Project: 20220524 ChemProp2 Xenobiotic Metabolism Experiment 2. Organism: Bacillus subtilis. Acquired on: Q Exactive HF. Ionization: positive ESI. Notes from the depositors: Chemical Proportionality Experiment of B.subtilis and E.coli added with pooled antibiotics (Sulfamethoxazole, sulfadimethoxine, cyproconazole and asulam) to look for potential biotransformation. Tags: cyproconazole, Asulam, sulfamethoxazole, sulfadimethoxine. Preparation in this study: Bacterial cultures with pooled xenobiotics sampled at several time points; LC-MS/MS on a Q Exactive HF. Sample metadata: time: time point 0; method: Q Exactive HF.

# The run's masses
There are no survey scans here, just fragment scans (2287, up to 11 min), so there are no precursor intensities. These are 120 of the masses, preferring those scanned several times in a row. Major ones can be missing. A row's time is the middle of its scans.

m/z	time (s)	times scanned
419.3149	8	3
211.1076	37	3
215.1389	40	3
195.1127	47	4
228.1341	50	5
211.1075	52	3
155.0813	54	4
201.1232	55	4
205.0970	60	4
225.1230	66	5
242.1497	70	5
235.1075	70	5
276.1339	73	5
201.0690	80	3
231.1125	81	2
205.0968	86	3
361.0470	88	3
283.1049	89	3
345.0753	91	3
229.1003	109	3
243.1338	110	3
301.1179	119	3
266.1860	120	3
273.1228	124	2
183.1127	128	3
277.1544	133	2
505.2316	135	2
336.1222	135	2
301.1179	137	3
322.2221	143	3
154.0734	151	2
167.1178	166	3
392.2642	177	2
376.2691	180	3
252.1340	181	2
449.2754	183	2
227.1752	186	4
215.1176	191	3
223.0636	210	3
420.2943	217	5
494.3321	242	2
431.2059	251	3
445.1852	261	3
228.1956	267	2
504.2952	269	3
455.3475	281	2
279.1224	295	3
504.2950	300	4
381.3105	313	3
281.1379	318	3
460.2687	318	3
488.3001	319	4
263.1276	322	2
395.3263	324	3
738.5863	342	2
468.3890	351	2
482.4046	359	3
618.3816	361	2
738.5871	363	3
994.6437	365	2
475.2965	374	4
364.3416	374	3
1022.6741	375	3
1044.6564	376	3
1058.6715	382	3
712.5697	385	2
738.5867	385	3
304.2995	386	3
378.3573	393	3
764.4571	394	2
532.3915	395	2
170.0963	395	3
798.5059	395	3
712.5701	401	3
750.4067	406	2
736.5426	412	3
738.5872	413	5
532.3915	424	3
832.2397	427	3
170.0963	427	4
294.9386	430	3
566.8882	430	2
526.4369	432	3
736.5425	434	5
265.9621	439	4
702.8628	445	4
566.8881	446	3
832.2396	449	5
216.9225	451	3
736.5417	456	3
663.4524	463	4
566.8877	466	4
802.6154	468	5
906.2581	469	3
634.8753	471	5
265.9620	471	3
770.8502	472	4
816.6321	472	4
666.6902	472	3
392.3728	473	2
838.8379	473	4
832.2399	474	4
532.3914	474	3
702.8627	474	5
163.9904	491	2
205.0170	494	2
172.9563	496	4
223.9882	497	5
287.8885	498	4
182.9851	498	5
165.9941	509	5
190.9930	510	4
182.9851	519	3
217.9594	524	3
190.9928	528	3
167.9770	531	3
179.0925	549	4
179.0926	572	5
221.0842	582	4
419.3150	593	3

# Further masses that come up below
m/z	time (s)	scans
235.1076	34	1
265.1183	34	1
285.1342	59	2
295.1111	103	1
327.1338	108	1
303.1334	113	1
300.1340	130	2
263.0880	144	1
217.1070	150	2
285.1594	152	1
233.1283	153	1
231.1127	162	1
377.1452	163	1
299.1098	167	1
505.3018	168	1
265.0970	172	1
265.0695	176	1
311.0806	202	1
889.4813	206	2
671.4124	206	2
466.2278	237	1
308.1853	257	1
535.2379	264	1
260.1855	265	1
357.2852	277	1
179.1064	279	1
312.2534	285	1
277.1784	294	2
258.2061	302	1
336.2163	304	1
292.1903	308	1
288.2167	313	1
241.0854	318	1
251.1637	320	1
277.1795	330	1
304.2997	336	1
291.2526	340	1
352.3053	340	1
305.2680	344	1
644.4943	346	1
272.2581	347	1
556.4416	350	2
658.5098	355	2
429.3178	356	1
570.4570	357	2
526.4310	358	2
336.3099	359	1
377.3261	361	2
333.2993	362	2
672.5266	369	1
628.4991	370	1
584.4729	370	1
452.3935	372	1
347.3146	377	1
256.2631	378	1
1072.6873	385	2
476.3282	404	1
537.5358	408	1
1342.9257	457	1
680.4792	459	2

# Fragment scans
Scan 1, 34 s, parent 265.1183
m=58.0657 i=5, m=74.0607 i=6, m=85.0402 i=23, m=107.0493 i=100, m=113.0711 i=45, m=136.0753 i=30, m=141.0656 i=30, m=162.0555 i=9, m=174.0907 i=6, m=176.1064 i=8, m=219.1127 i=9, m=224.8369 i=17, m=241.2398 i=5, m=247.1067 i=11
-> [M+H]+ of C13H16N2O4; a weak lead is CC(O)C1NC(=O)C(Cc2ccc(O)cc2)NC1=O or something close to it. Estimated probability 0.60.
Assigned peaks:
  58.0657 = C3H8N+
  74.0607 = C3H8NO+
  85.0402 = C3H5N2O+
  107.0493 = C7H7O+
  113.0711 = C5H9N2O+
  136.0753 = C8H10NO+
  141.0656 = C6H9N2O2+
  162.0555 = C9H8NO2+
  174.0907 = C11H12NO+ loss of C2H5NO3
  176.1064 = C11H14NO+ loss of C2H3NO3
  219.1127 = C12H15N2O2+ loss of CH2O2

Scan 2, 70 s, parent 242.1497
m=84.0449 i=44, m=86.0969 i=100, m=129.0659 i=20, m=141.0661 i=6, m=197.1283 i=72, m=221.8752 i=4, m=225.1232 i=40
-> [M+H]+ of C11H19N3O3; a weak lead is CC(C)CC1NC(=O)C(CCC(N)=O)NC1=O or something close to it. Estimated probability 0.64. Likely class: Carboxylic acids and derivatives.
Assigned peaks:
  84.0449 = C4H6NO+
  86.0969 = C5H12N+
  129.0659 = C5H9N2O2+
  141.0661 = C6H9N2O2+
  197.1283 = C10H17N2O2+ loss of CH3NO
  225.1232 = C11H17N2O3+ loss of NH3

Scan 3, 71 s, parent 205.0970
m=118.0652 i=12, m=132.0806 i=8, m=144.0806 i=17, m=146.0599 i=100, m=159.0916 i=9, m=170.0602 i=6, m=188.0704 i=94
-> Putatively Tryptophan (C11H12N2O2, [M+H]+): NC(Cc1c[nH]c2ccccc12)C(=O)O The spectrum does not separate it from O=C(O)CNCc1c[nH]c2ccccc12.
Assigned peaks:
  118.0652 = C8H8N+ loss of C3H5NO2
  132.0806 = C9H10N+ loss of C2H3NO2
  144.0806 = C10H10N+ loss of CH3NO2
  146.0599 = C9H8NO+ loss of C2H5NO
  159.0916 = C10H11N2+ loss of CH2O2
  170.0602 = C11H8NO+ loss of H2O + NH3
  188.0704 = C11H10NO2+ loss of NH3

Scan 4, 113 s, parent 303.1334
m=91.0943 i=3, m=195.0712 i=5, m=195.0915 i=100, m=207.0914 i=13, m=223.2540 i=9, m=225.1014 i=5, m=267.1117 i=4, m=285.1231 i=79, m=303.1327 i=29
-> Tentatively Aspergillspin B, OCC(O)C(O)CC(O)c1nccc2c1[nH]c1ccccc12 (C16H18N2O4, [M+H]+). Estimated probability 0.54.
Ranked candidates for C16H18N2O4 [M+H]+:
  Aspergillspin B, OCC(O)C(O)CC(O)c1nccc2c1[nH]c1ccccc12, p=0.54
  something else, p=0.46
Assigned peaks:
  195.0915 = C13H11N2+
  207.0914 = C14H11N2+
  225.1014 = C14H13N2O+ loss of C2H6O3
  285.1231 = C16H17N2O3+ loss of H2O
  303.1327 = C16H19N2O4+ precursor

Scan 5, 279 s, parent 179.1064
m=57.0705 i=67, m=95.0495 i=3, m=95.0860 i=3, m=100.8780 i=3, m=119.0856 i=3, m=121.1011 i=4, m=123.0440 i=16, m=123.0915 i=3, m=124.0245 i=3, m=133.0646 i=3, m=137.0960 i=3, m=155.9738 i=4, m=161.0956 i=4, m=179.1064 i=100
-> Tentatively 4-tert-Butylbenzoic acid, CC(C)(C)c1ccc(C(=O)O)cc1 (C11H14O2, [M+H]+). Estimated probability 0.60.
Ranked candidates for C11H14O2 [M+H]+:
  4-tert-Butylbenzoic acid, CC(C)(C)c1ccc(C(=O)O)cc1, p=0.60
  something else, p=0.40
Assigned peaks:
  57.0705 = C4H9+
  95.0495 = C6H7O+ loss of C5H8O
  95.0860 = C7H11+ loss of C4H4O2
  119.0856 = C9H11+ loss of C2H4O2
  121.1011 = C9H13+ loss of C2H2O2
  123.0440 = C7H7O2+ loss of C4H8
  133.0646 = C9H9O+ loss of C2H6O
  137.0960 = C9H13O+ loss of C2H2O
  161.0956 = C11H13O+ loss of H2O
  179.1064 = C11H15O2+ precursor

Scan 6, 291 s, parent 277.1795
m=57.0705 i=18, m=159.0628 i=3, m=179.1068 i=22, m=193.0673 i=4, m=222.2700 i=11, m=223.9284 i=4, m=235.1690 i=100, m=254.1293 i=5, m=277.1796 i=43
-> [M+H]+ of C17H24O3; a weak lead is (2,6-ditert-butyl-4-formylphenyl) acetate, CC(=O)Oc1c(C(C)(C)C)cc(C=O)cc1C(C)(C)C or something close to it. Estimated probability 0.50.
Ranked candidates for C17H24O3 [M+H]+:
  (2,6-ditert-butyl-4-formylphenyl) acetate, CC(=O)Oc1c(C(C)(C)C)cc(C=O)cc1C(C)(C)C, p=0.21
  (2,4-ditert-butyl-6-formylphenyl) acetate, CC(=O)Oc1c(C=O)cc(C(C)(C)C)cc1C(C)(C)C, p=0.05
  (3,6-ditert-butyl-2-formylphenyl) acetate, CC(=O)Oc1c(C(C)(C)C)ccc(C(C)(C)C)c1C=O, p=0.03
  CC(=O)OC=C1C=C(C(C)(C)C)C(=O)C(C(C)(C)C)=C1, p=0.03
  something else, p=0.68
Assigned peaks:
  57.0705 = C4H9+
  179.1068 = C11H15O2+ loss of C6H10O
  235.1690 = C15H23O2+ loss of C2H2O
  277.1796 = C17H25O3+ precursor

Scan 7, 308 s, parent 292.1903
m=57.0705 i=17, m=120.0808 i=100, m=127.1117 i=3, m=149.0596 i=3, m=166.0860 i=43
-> [M+H]+ of Phe-C8:0 (C17H25NO3); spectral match. c1(CC(NC(=O)CCCCCCC)C(=O)O)ccccc1.
Assigned peaks:
  57.0705 = C4H9+ (piece *CCCC)
  120.0808 = C8H10N+ phenylalanine immonium
  127.1117 = C8H15O+ (piece *C(=O)CCCCCCC)
  149.0596 = C9H9O2+ (piece *C(Cc1ccccc1)C(=O)O)
  166.0860 = C9H12NO2+ (piece *NC(Cc1ccccc1)C(=O)O)

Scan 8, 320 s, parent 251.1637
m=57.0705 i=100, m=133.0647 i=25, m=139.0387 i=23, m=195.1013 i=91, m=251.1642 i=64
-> 3,5-Di-Tert-Butyl-4-Hydroxybenzoic Acid, C15H22O3, [M+H]+, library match (level 2). SMILES C(C)(C)(C)c1cc(C(=O)O)cc(C(C)(C)C)c1O.
Assigned peaks:
  57.0705 = C4H9+ (piece *C(C)(C)C)
  139.0387 = C7H7O3+
  195.1013 = C11H15O3+ (piece *c1cc(C(=O)O)cc(C(C)(C)C)c1O)
  251.1642 = C15H23O3+ precursor

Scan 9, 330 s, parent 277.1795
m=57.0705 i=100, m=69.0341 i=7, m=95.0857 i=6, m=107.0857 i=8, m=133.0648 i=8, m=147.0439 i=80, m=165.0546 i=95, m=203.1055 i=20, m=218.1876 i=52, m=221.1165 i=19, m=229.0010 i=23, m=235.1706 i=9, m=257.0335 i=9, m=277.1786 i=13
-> Tentatively 3,5-Di-tert-butyl-4-hydroxycinnamic acid, (E)-, CC(C)(C)c1cc(C=CC(=O)O)cc(C(C)(C)C)c1O (C17H24O3, [M+H]+). Estimated probability 0.68.
Ranked candidates for C17H24O3 [M+H]+:
  3,5-Di-tert-butyl-4-hydroxycinnamic acid, (E)-, CC(C)(C)c1cc(C=CC(=O)O)cc(C(C)(C)C)c1O, p=0.68
  6,8-ditert-butyl-2-hydroxy-2,3-dihydrochromen-4-one, CC(C)(C)c1cc2c(c(C(C)(C)C)c1)OC(O)CC2=O, p=0.04
  something else, p=0.28
Assigned peaks:
  57.0705 = C4H9+
  69.0341 = C4H5O+
  95.0857 = C7H11+
  107.0857 = C8H11+
  133.0648 = C9H9O+
  147.0439 = C9H7O2+
  165.0546 = C9H9O3+
  221.1165 = C13H17O3+ loss of C4H8
  277.1786 = C17H25O3+ precursor

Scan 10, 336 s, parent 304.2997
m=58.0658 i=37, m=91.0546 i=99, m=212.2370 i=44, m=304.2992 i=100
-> [M]+ of C21H38N: Benzododecinium, CCCCCCCCCCCC[N+](C)(C)Cc1ccccc1, or an isomer much like it. Estimated probability 0.97.
Assigned peaks:
  58.0658 = C3H8N+
  91.0546 = C7H7+
  212.2370 = C14H30N+ loss of C7H8
  304.2992 = C21H38N+ precursor

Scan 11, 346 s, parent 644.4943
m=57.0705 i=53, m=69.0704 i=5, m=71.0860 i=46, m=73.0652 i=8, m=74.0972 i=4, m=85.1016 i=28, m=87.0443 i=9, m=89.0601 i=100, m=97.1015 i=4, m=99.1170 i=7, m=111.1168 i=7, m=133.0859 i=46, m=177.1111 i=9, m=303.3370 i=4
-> [M+NH4]+ of C32H66O11; a weak lead is CCCCCCCCCCCCOCCOCCOCCOCCOCCOCCOCCOCCOCCOCCO or something close to it. Estimated probability 0.53.
Assigned peaks:
  57.0705 = C4H9+
  69.0704 = C5H9+
  71.0860 = C5H11+
  73.0652 = C4H9O+
  85.1016 = C6H13+
  87.0443 = C4H7O2+
  89.0601 = C4H9O2+
  97.1015 = C7H13+
  99.1170 = C7H15+
  111.1168 = C8H15+
  133.0859 = C6H13O3+

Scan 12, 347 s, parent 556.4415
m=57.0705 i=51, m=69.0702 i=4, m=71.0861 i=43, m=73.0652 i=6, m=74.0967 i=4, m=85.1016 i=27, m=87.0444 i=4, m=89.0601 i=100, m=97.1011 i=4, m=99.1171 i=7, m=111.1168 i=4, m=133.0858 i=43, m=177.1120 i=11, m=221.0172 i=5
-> Likely Octaethylene glycol monododecyl ether, CCCCCCCCCCCCOCCOCCOCCOCCOCCOCCOCCOCCO or a close isomer (C28H58O9, [M+NH4]+). Estimated probability 0.74.
Assigned peaks:
  57.0705 = C4H9+
  71.0861 = C5H11+
  73.0652 = C4H9O+
  85.1016 = C6H13+
  87.0444 = C4H7O2+
  89.0601 = C4H9O2+
  99.1171 = C7H15+
  111.1168 = C8H15+
  133.0858 = C6H13O3+
  177.1120 = C8H17O4+

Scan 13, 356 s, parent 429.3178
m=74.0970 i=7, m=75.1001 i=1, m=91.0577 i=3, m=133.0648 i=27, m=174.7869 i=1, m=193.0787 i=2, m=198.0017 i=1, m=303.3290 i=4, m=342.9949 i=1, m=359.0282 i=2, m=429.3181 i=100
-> Likely Laureth-5, CCCCCCCCCCCCOCCOCCOCCOCCOCCO or a close isomer (C22H46O6, [M+Na]+). Estimated probability 0.72. Likely class: Organooxygen compounds. Another ion of the same compound would help confirm this.
Assigned peaks:
  133.0648 = C9H9O+
  429.3181 = C22H46NaO6+ precursor

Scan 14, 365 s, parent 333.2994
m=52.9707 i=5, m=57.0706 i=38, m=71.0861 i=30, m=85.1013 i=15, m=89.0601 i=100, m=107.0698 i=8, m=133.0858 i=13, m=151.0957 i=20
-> [M+H]+ of C19H40O4; a weak lead is 2-[2-(2-tridecoxyethoxy)ethoxy]ethanol, CCCCCCCCCCCCCOCCOCCOCCO or something close to it. Estimated probability 0.65.
Assigned peaks:
  57.0706 = C4H9+
  71.0861 = C5H11+
  85.1013 = C6H13+
  107.0698 = C4H11O3+
  151.0957 = C6H15O4+

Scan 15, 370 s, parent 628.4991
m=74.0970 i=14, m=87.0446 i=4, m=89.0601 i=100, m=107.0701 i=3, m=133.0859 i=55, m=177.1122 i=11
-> [M+NH4]+ of C32H66O10; a weak lead is CCCCCCCCCCCCCCOCCOCCOCCOCCOCCOCCOCCOCCOCCO or something close to it. Estimated probability 0.65.
Assigned peaks:
  87.0446 = C4H7O2+
  89.0601 = C4H9O2+
  133.0859 = C6H13O3+
  177.1122 = C8H17O4+

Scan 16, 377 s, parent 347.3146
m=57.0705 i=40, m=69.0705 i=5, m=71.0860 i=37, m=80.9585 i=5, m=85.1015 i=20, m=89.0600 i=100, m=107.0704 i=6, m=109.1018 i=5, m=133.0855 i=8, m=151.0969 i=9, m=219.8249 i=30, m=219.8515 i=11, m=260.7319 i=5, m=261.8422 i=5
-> [M+H]+ of C20H42O4; a weak lead is 2-[2-(2-tetradecoxyethoxy)ethoxy]ethanol, CCCCCCCCCCCCCCOCCOCCOCCO or something close to it. Estimated probability 0.69.
Assigned peaks:
  57.0705 = C4H9+
  69.0705 = C5H9+
  71.0860 = C5H11+
  85.1015 = C6H13+
  107.0704 = C4H11O3+
  109.1018 = C8H13+
  151.0969 = C6H15O4+

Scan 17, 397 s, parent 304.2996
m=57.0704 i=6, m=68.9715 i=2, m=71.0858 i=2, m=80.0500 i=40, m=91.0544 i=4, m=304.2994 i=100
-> [M]+ of C21H38N: Cetylpyridinium, CCCCCCCCCCCCCCCC[n+]1ccccc1, or an isomer much like it. Estimated probability 0.97.
Assigned peaks:
  57.0704 = C4H9+
  71.0858 = C5H11+
  80.0500 = C5H6N+
  91.0544 = C7H7+
  304.2994 = C21H38N+ precursor

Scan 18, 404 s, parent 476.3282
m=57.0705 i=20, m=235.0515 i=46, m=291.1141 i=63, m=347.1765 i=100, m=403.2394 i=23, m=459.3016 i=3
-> Tentatively bis(2,4-ditert-butylphenyl) hydrogen phosphite, CC(C)(C)c1ccc(OP(O)Oc2ccc(C(C)(C)C)cc2C(C)(C)C)c(C(C)(C)C)c1 (C28H43O3P, [M+NH4]+). Estimated probability 0.57.
Ranked candidates for C28H43O3P [M+NH4]+:
  bis(2,4-ditert-butylphenyl) hydrogen phosphite, CC(C)(C)c1ccc(OP(O)Oc2ccc(C(C)(C)C)cc2C(C)(C)C)c(C(C)(C)C)c1, p=0.57
  something else, p=0.43
Assigned peaks:
  57.0705 = C4H9+
  235.0515 = C12H12O3P+
  291.1141 = C16H20O3P+
  347.1765 = C20H28O3P+
  403.2394 = C24H36O3P+ loss of C4H11N

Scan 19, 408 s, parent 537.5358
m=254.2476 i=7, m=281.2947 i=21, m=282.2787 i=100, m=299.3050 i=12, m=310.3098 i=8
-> [M+H]+ of C34H68N2O2; a weak lead is N-[2-(hexadecanoylamino)ethyl]hexadecanamide, CCCCCCCCCCCCCCCC(=O)NCCNC(=O)CCCCCCCCCCCCCCC or something close to it. Estimated probability 0.56.
Assigned peaks:
  254.2476 = C16H32NO+
  281.2947 = C18H37N2+
  282.2787 = C18H36NO+
  299.3050 = C18H39N2O+
  310.3098 = C20H40NO+

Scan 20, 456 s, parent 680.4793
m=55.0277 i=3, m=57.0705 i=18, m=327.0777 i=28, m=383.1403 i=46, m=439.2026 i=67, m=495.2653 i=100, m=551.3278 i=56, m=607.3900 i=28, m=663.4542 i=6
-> Likely Tris(2,4-di-tert-butylphenyl)phosphate, CC(C)(C)c1ccc(OP(=O)(Oc2ccc(C(C)(C)C)cc2C(C)(C)C)Oc2ccc(C(C)(C)C)cc2C(C)(C)C)c(C(C)(C)C)c1 (C42H63O4P, [M+NH4]+). Estimated probability 0.83. Likely class: Organic phosphoric acids and derivatives.
Ranked candidates for C42H63O4P [M+NH4]+:
  Tris(2,4-di-tert-butylphenyl)phosphate, CC(C)(C)c1ccc(OP(=O)(Oc2ccc(C(C)(C)C)cc2C(C)(C)C)Oc2ccc(C(C)(C)C)cc2C(C)(C)C)c(C(C)(C)C)c1, p=0.83
  something else, p=0.17
Assigned peaks:
  57.0705 = C4H9+ (piece *C(C)(C)C)
  327.0777 = C18H16O4P+
  383.1403 = C22H24O4P+
  439.2026 = C26H32O4P+
  495.2653 = C30H40O4P+
  551.3278 = C34H48O4P+
  607.3900 = C38H56O4P+ loss of C4H11N
  663.4542 = C42H64O4P+ loss of NH3

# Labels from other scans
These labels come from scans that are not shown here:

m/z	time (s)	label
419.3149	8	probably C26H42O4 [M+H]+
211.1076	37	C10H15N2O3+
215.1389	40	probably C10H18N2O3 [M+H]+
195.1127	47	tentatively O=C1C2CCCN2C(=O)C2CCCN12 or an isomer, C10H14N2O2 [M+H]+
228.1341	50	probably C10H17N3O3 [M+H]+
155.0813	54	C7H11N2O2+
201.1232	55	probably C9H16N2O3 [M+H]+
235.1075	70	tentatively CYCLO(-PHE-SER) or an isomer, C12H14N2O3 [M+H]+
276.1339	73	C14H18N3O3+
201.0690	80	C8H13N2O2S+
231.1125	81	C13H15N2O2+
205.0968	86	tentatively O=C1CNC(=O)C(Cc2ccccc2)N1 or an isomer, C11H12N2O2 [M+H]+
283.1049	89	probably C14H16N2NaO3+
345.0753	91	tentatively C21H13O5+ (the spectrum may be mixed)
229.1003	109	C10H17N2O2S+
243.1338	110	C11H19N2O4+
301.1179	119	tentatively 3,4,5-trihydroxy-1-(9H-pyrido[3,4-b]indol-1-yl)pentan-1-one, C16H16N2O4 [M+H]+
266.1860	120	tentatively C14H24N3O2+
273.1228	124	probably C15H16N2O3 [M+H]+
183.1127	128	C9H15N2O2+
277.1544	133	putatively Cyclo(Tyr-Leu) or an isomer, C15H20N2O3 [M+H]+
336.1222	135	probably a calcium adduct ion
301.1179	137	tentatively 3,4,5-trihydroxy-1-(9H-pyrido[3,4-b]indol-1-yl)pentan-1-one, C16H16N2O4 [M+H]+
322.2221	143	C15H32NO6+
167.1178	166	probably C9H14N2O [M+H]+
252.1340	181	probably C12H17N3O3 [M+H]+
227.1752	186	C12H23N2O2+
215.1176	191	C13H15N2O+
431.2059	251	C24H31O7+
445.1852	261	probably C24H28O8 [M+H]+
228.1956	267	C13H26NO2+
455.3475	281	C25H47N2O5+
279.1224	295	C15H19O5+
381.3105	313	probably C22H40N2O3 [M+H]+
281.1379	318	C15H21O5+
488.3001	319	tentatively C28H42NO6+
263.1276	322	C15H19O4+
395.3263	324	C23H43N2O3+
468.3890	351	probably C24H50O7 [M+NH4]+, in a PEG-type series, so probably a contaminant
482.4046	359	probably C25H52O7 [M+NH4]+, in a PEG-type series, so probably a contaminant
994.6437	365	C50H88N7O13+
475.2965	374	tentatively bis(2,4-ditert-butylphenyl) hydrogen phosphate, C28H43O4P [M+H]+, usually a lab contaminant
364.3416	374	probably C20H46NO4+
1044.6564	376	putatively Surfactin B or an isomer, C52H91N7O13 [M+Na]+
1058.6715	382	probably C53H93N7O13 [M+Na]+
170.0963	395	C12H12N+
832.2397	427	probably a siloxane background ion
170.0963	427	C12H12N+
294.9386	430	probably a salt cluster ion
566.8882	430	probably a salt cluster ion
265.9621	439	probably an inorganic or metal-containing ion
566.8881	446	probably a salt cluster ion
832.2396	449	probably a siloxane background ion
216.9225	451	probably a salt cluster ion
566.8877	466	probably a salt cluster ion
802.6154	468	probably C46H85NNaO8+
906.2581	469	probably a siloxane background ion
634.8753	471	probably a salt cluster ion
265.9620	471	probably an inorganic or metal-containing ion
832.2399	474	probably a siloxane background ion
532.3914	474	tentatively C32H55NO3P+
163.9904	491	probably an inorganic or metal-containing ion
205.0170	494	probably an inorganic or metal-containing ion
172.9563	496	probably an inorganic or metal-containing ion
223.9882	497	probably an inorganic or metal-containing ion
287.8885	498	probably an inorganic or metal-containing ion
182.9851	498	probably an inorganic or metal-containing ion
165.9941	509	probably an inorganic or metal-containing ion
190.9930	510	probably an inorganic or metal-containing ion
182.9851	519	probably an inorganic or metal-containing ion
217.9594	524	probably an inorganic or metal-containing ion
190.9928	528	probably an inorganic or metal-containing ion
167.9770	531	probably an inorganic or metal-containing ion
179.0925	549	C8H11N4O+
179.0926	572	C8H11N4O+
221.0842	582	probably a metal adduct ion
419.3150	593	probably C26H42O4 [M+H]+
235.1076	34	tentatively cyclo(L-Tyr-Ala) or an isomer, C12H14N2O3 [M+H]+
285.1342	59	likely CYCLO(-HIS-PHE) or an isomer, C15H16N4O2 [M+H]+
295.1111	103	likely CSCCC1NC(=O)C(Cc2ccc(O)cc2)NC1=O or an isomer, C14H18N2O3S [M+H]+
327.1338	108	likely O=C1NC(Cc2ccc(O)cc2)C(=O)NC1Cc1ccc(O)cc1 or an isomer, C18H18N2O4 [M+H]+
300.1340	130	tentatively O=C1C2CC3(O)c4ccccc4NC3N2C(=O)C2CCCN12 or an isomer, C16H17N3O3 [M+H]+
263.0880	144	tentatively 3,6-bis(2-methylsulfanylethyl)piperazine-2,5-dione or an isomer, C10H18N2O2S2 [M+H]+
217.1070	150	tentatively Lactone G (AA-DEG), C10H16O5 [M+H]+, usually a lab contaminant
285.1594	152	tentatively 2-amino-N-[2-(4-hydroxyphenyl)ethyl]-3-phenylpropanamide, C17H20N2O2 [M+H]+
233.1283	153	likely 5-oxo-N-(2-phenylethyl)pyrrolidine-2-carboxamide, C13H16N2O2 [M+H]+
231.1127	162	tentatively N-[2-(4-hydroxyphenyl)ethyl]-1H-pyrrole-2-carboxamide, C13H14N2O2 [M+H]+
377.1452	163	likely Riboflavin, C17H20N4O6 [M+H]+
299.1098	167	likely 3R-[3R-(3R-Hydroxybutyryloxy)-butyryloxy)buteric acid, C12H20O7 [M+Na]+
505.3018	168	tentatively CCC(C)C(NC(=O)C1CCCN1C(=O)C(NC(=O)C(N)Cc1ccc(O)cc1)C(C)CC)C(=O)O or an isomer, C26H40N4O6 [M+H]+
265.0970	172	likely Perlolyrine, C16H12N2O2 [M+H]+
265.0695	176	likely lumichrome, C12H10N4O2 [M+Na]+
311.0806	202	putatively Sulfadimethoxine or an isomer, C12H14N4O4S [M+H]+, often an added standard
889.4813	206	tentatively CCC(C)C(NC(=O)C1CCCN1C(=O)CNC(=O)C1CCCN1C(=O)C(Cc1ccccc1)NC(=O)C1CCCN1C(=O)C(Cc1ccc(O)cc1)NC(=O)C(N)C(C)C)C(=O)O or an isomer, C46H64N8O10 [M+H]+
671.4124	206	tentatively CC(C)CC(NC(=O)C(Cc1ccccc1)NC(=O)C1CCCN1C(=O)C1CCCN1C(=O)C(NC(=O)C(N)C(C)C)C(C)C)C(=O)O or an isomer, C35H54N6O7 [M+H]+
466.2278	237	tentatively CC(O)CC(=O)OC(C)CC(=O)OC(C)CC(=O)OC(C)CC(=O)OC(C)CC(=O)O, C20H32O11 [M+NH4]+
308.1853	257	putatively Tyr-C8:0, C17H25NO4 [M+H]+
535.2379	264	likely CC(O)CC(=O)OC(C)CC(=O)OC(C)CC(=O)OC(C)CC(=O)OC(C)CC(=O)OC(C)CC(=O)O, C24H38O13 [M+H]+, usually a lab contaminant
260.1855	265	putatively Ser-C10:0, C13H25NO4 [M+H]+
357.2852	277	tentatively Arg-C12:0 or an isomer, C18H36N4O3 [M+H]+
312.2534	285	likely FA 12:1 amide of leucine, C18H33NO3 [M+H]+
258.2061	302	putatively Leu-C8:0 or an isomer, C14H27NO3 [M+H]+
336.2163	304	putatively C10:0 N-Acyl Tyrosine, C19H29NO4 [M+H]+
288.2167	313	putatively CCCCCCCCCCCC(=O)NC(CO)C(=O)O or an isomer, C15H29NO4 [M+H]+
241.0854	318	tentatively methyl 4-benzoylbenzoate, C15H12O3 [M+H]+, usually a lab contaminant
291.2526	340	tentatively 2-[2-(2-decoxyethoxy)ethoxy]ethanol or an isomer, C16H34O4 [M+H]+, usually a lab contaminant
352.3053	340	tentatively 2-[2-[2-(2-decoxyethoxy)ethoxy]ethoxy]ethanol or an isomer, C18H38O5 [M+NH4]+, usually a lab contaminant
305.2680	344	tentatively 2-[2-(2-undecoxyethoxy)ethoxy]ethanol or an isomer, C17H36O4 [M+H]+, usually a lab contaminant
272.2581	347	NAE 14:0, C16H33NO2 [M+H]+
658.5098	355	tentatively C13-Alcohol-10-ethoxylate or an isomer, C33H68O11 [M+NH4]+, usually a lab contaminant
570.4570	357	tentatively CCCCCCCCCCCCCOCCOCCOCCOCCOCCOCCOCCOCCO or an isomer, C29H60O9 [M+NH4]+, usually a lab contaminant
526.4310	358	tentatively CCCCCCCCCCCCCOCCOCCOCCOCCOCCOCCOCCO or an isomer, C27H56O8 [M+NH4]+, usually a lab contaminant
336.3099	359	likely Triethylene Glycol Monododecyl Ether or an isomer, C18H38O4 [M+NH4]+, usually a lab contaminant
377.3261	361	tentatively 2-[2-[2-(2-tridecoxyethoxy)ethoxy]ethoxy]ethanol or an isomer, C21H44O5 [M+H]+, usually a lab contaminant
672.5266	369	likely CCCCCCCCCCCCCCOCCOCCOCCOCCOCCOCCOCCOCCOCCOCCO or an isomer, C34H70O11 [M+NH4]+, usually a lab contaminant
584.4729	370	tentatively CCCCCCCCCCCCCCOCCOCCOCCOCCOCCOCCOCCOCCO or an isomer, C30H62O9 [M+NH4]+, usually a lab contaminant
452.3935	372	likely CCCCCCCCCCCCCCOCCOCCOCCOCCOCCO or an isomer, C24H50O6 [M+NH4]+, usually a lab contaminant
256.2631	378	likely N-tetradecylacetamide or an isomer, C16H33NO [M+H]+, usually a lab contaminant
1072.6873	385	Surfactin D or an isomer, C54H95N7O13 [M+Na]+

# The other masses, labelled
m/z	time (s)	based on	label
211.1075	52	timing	probably [M+H-NH3]+ of the molecule that gives 228.1341 (C10H17N3O3)
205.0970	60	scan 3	putatively Tryptophan or an isomer, C11H12N2O2 [M+H]+
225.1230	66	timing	probably [M+H-NH3]+ of the molecule that gives 242.1497 (tentatively CC(C)CC1NC(=O)C(CCC(N)=O)NC1=O or an isomer)
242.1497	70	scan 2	tentatively CC(C)CC1NC(=O)C(CCC(N)=O)NC1=O or an isomer, C11H19N3O3 [M+H]+
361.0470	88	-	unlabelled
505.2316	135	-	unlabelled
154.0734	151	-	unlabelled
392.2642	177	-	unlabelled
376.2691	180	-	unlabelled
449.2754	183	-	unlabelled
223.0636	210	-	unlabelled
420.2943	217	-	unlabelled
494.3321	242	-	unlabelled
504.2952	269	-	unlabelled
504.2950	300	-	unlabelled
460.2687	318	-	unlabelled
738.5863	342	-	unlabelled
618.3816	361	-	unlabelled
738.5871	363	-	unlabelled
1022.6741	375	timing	probably [M+H]+ of the molecule that gives 1044.6564 (putatively Surfactin B or an isomer)
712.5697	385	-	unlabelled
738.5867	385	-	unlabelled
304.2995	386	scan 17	Cetylpyridinium or an isomer, C21H38N [M]+, usually a lab contaminant
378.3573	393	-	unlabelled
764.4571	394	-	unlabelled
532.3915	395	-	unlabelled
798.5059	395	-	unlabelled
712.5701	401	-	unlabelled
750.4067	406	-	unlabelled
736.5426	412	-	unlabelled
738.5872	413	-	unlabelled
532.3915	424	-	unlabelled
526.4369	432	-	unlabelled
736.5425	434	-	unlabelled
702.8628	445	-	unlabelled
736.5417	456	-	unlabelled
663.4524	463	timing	probably [M+H]+ of the molecule that gives 680.4792 (likely Tris(2,4-di-tert-butylphenyl)phosphate), usually a lab contaminant
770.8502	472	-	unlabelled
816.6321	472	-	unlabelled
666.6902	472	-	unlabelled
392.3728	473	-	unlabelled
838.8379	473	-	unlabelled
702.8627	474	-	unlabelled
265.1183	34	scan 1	tentatively CC(O)C1NC(=O)C(Cc2ccc(O)cc2)NC1=O or an isomer, C13H16N2O4 [M+H]+
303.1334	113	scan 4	tentatively Aspergillspin B, C16H18N2O4 [M+H]+
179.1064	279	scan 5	tentatively 4-tert-Butylbenzoic acid, C11H14O2 [M+H]+
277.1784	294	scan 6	tentatively (2,6-ditert-butyl-4-formylphenyl) acetate or an isomer, C17H24O3 [M+H]+, usually a lab contaminant
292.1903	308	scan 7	putatively Phe-C8:0, C17H25NO3 [M+H]+
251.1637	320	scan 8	putatively 3,5-Di-Tert-Butyl-4-Hydroxybenzoic Acid, C15H22O3 [M+H]+, usually a lab contaminant
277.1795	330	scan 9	tentatively 3,5-Di-tert-butyl-4-hydroxycinnamic acid, (E)-, C17H24O3 [M+H]+, usually a lab contaminant
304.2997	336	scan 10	Benzododecinium or an isomer, C21H38N [M]+, usually a lab contaminant
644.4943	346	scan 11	tentatively CCCCCCCCCCCCOCCOCCOCCOCCOCCOCCOCCOCCOCCOCCO or an isomer, C32H66O11 [M+NH4]+, usually a lab contaminant
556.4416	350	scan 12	likely Octaethylene glycol monododecyl ether or an isomer, C28H58O9 [M+NH4]+, usually a lab contaminant
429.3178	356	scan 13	likely Laureth-5 or an isomer, C22H46O6 [M+Na]+, usually a lab contaminant
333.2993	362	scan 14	tentatively 2-[2-(2-tridecoxyethoxy)ethoxy]ethanol or an isomer, C19H40O4 [M+H]+, usually a lab contaminant
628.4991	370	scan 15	tentatively CCCCCCCCCCCCCCOCCOCCOCCOCCOCCOCCOCCOCCOCCO or an isomer, C32H66O10 [M+NH4]+, usually a lab contaminant
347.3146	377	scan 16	tentatively 2-[2-(2-tetradecoxyethoxy)ethoxy]ethanol or an isomer, C20H42O4 [M+H]+, usually a lab contaminant
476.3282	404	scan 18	tentatively bis(2,4-ditert-butylphenyl) hydrogen phosphite, C28H43O3P [M+NH4]+, usually a lab contaminant
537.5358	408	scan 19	tentatively N-[2-(hexadecanoylamino)ethyl]hexadecanamide or an isomer, C34H68N2O2 [M+H]+, usually a lab contaminant
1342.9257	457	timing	probably [2M+NH4]+ of the molecule that gives 680.4792 (likely Tris(2,4-di-tert-butylphenyl)phosphate), usually a lab contaminant
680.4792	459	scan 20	likely Tris(2,4-di-tert-butylphenyl)phosphate, C42H63O4P [M+NH4]+, usually a lab contaminant

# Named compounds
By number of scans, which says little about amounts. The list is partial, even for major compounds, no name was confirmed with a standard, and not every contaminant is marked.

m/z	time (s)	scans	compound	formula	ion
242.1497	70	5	tentatively CC(C)CC1NC(=O)C(CCC(N)=O)NC1=O or an isomer	C11H19N3O3	[M+H]+
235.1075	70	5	tentatively CYCLO(-PHE-SER) or an isomer	C12H14N2O3	[M+H]+
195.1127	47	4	tentatively O=C1C2CCCN2C(=O)C2CCCN12 or an isomer	C10H14N2O2	[M+H]+
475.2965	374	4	tentatively bis(2,4-ditert-butylphenyl) hydrogen phosphate, usually a lab contaminant	C28H43O4P	[M+H]+
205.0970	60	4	putatively Tryptophan or an isomer	C11H12N2O2	[M+H]+
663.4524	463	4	likely Tris(2,4-di-tert-butylphenyl)phosphate, usually a lab contaminant	C42H63O4P	probably [M+H]+
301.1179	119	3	tentatively 3,4,5-trihydroxy-1-(9H-pyrido[3,4-b]indol-1-yl)pentan-1-one	C16H16N2O4	[M+H]+
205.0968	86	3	tentatively O=C1CNC(=O)C(Cc2ccccc2)N1 or an isomer	C11H12N2O2	[M+H]+
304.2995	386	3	Cetylpyridinium or an isomer, usually a lab contaminant	C21H38N	[M]+
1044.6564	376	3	putatively Surfactin B or an isomer	C52H91N7O13	[M+Na]+
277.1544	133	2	putatively Cyclo(Tyr-Leu) or an isomer	C15H20N2O3	[M+H]+
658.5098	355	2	tentatively C13-Alcohol-10-ethoxylate or an isomer, usually a lab contaminant	C33H68O11	[M+NH4]+
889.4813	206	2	tentatively CCC(C)C(NC(=O)C1CCCN1C(=O)CNC(=O)C1CCCN1C(=O)C(Cc1ccccc1)NC(=O)C1CCCN1C(=O)C(Cc1ccc(O)cc1)NC(=O)C(N)C(C)C)C(=O)O or an isomer	C46H64N8O10	[M+H]+
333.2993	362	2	tentatively 2-[2-(2-tridecoxyethoxy)ethoxy]ethanol or an isomer, usually a lab contaminant	C19H40O4	[M+H]+
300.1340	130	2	tentatively O=C1C2CC3(O)c4ccccc4NC3N2C(=O)C2CCCN12 or an isomer	C16H17N3O3	[M+H]+
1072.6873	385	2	Surfactin D or an isomer	C54H95N7O13	[M+Na]+
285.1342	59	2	likely CYCLO(-HIS-PHE) or an isomer	C15H16N4O2	[M+H]+
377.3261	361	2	tentatively 2-[2-[2-(2-tridecoxyethoxy)ethoxy]ethoxy]ethanol or an isomer, usually a lab contaminant	C21H44O5	[M+H]+
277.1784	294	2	tentatively (2,6-ditert-butyl-4-formylphenyl) acetate or an isomer, usually a lab contaminant	C17H24O3	[M+H]+
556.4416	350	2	likely Octaethylene glycol monododecyl ether or an isomer, usually a lab contaminant	C28H58O9	[M+NH4]+
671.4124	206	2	tentatively CC(C)CC(NC(=O)C(Cc1ccccc1)NC(=O)C1CCCN1C(=O)C1CCCN1C(=O)C(NC(=O)C(N)C(C)C)C(C)C)C(=O)O or an isomer	C35H54N6O7	[M+H]+
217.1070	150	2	tentatively Lactone G (AA-DEG), usually a lab contaminant	C10H16O5	[M+H]+
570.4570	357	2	tentatively CCCCCCCCCCCCCOCCOCCOCCOCCOCCOCCOCCOCCO or an isomer, usually a lab contaminant	C29H60O9	[M+NH4]+
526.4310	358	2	tentatively CCCCCCCCCCCCCOCCOCCOCCOCCOCCOCCOCCO or an isomer, usually a lab contaminant	C27H56O8	[M+NH4]+
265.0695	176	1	likely lumichrome	C12H10N4O2	[M+Na]+
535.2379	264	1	likely CC(O)CC(=O)OC(C)CC(=O)OC(C)CC(=O)OC(C)CC(=O)OC(C)CC(=O)OC(C)CC(=O)O, usually a lab contaminant	C24H38O13	[M+H]+
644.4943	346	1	tentatively CCCCCCCCCCCCOCCOCCOCCOCCOCCOCCOCCOCCOCCOCCO or an isomer, usually a lab contaminant	C32H66O11	[M+NH4]+
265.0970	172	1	likely Perlolyrine	C16H12N2O2	[M+H]+
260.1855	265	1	putatively Ser-C10:0	C13H25NO4	[M+H]+
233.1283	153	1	likely 5-oxo-N-(2-phenylethyl)pyrrolidine-2-carboxamide	C13H16N2O2	[M+H]+
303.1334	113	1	tentatively Aspergillspin B	C16H18N2O4	[M+H]+
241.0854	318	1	tentatively methyl 4-benzoylbenzoate, usually a lab contaminant	C15H12O3	[M+H]+
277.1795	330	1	tentatively 3,5-Di-tert-butyl-4-hydroxycinnamic acid, (E)-, usually a lab contaminant	C17H24O3	[M+H]+
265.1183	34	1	tentatively CC(O)C1NC(=O)C(Cc2ccc(O)cc2)NC1=O or an isomer	C13H16N2O4	[M+H]+
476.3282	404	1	tentatively bis(2,4-ditert-butylphenyl) hydrogen phosphite, usually a lab contaminant	C28H43O3P	[M+NH4]+
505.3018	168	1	tentatively CCC(C)C(NC(=O)C1CCCN1C(=O)C(NC(=O)C(N)Cc1ccc(O)cc1)C(C)CC)C(=O)O or an isomer	C26H40N4O6	[M+H]+
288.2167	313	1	putatively CCCCCCCCCCCC(=O)NC(CO)C(=O)O or an isomer	C15H29NO4	[M+H]+
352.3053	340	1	tentatively 2-[2-[2-(2-decoxyethoxy)ethoxy]ethoxy]ethanol or an isomer, usually a lab contaminant	C18H38O5	[M+NH4]+
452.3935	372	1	likely CCCCCCCCCCCCCCOCCOCCOCCOCCOCCO or an isomer, usually a lab contaminant	C24H50O6	[M+NH4]+
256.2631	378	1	likely N-tetradecylacetamide or an isomer, usually a lab contaminant	C16H33NO	[M+H]+
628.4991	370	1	tentatively CCCCCCCCCCCCCCOCCOCCOCCOCCOCCOCCOCCOCCOCCO or an isomer, usually a lab contaminant	C32H66O10	[M+NH4]+
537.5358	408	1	tentatively N-[2-(hexadecanoylamino)ethyl]hexadecanamide or an isomer, usually a lab contaminant	C34H68N2O2	[M+H]+
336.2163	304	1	putatively C10:0 N-Acyl Tyrosine	C19H29NO4	[M+H]+
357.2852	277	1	tentatively Arg-C12:0 or an isomer	C18H36N4O3	[M+H]+
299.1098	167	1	likely 3R-[3R-(3R-Hydroxybutyryloxy)-butyryloxy)buteric acid	C12H20O7	[M+Na]+
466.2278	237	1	tentatively CC(O)CC(=O)OC(C)CC(=O)OC(C)CC(=O)OC(C)CC(=O)OC(C)CC(=O)O	C20H32O11	[M+NH4]+
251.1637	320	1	putatively 3,5-Di-Tert-Butyl-4-Hydroxybenzoic Acid, usually a lab contaminant	C15H22O3	[M+H]+
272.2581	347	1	NAE 14:0	C16H33NO2	[M+H]+
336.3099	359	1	likely Triethylene Glycol Monododecyl Ether or an isomer, usually a lab contaminant	C18H38O4	[M+NH4]+
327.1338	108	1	likely O=C1NC(Cc2ccc(O)cc2)C(=O)NC1Cc1ccc(O)cc1 or an isomer	C18H18N2O4	[M+H]+
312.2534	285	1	likely FA 12:1 amide of leucine	C18H33NO3	[M+H]+
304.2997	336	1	Benzododecinium or an isomer, usually a lab contaminant	C21H38N	[M]+
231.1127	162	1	tentatively N-[2-(4-hydroxyphenyl)ethyl]-1H-pyrrole-2-carboxamide	C13H14N2O2	[M+H]+
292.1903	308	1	putatively Phe-C8:0	C17H25NO3	[M+H]+
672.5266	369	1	likely CCCCCCCCCCCCCCOCCOCCOCCOCCOCCOCCOCCOCCOCCOCCO or an isomer, usually a lab contaminant	C34H70O11	[M+NH4]+
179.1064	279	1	tentatively 4-tert-Butylbenzoic acid	C11H14O2	[M+H]+
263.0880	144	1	tentatively 3,6-bis(2-methylsulfanylethyl)piperazine-2,5-dione or an isomer	C10H18N2O2S2	[M+H]+
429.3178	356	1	likely Laureth-5 or an isomer, usually a lab contaminant	C22H46O6	[M+Na]+
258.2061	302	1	putatively Leu-C8:0 or an isomer	C14H27NO3	[M+H]+
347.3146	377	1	tentatively 2-[2-(2-tetradecoxyethoxy)ethoxy]ethanol or an isomer, usually a lab contaminant	C20H42O4	[M+H]+
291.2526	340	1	tentatively 2-[2-(2-decoxyethoxy)ethoxy]ethanol or an isomer, usually a lab contaminant	C16H34O4	[M+H]+
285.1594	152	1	tentatively 2-amino-N-[2-(4-hydroxyphenyl)ethyl]-3-phenylpropanamide	C17H20N2O2	[M+H]+
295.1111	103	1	likely CSCCC1NC(=O)C(Cc2ccc(O)cc2)NC1=O or an isomer	C14H18N2O3S	[M+H]+
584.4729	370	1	tentatively CCCCCCCCCCCCCCOCCOCCOCCOCCOCCOCCOCCOCCO or an isomer, usually a lab contaminant	C30H62O9	[M+NH4]+
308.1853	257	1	putatively Tyr-C8:0	C17H25NO4	[M+H]+
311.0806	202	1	putatively Sulfadimethoxine or an isomer, often an added standard	C12H14N4O4S	[M+H]+
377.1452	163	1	likely Riboflavin	C17H20N4O6	[M+H]+
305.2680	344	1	tentatively 2-[2-(2-undecoxyethoxy)ethoxy]ethanol or an isomer, usually a lab contaminant	C17H36O4	[M+H]+
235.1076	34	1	tentatively cyclo(L-Tyr-Ala) or an isomer	C12H14N2O3	[M+H]+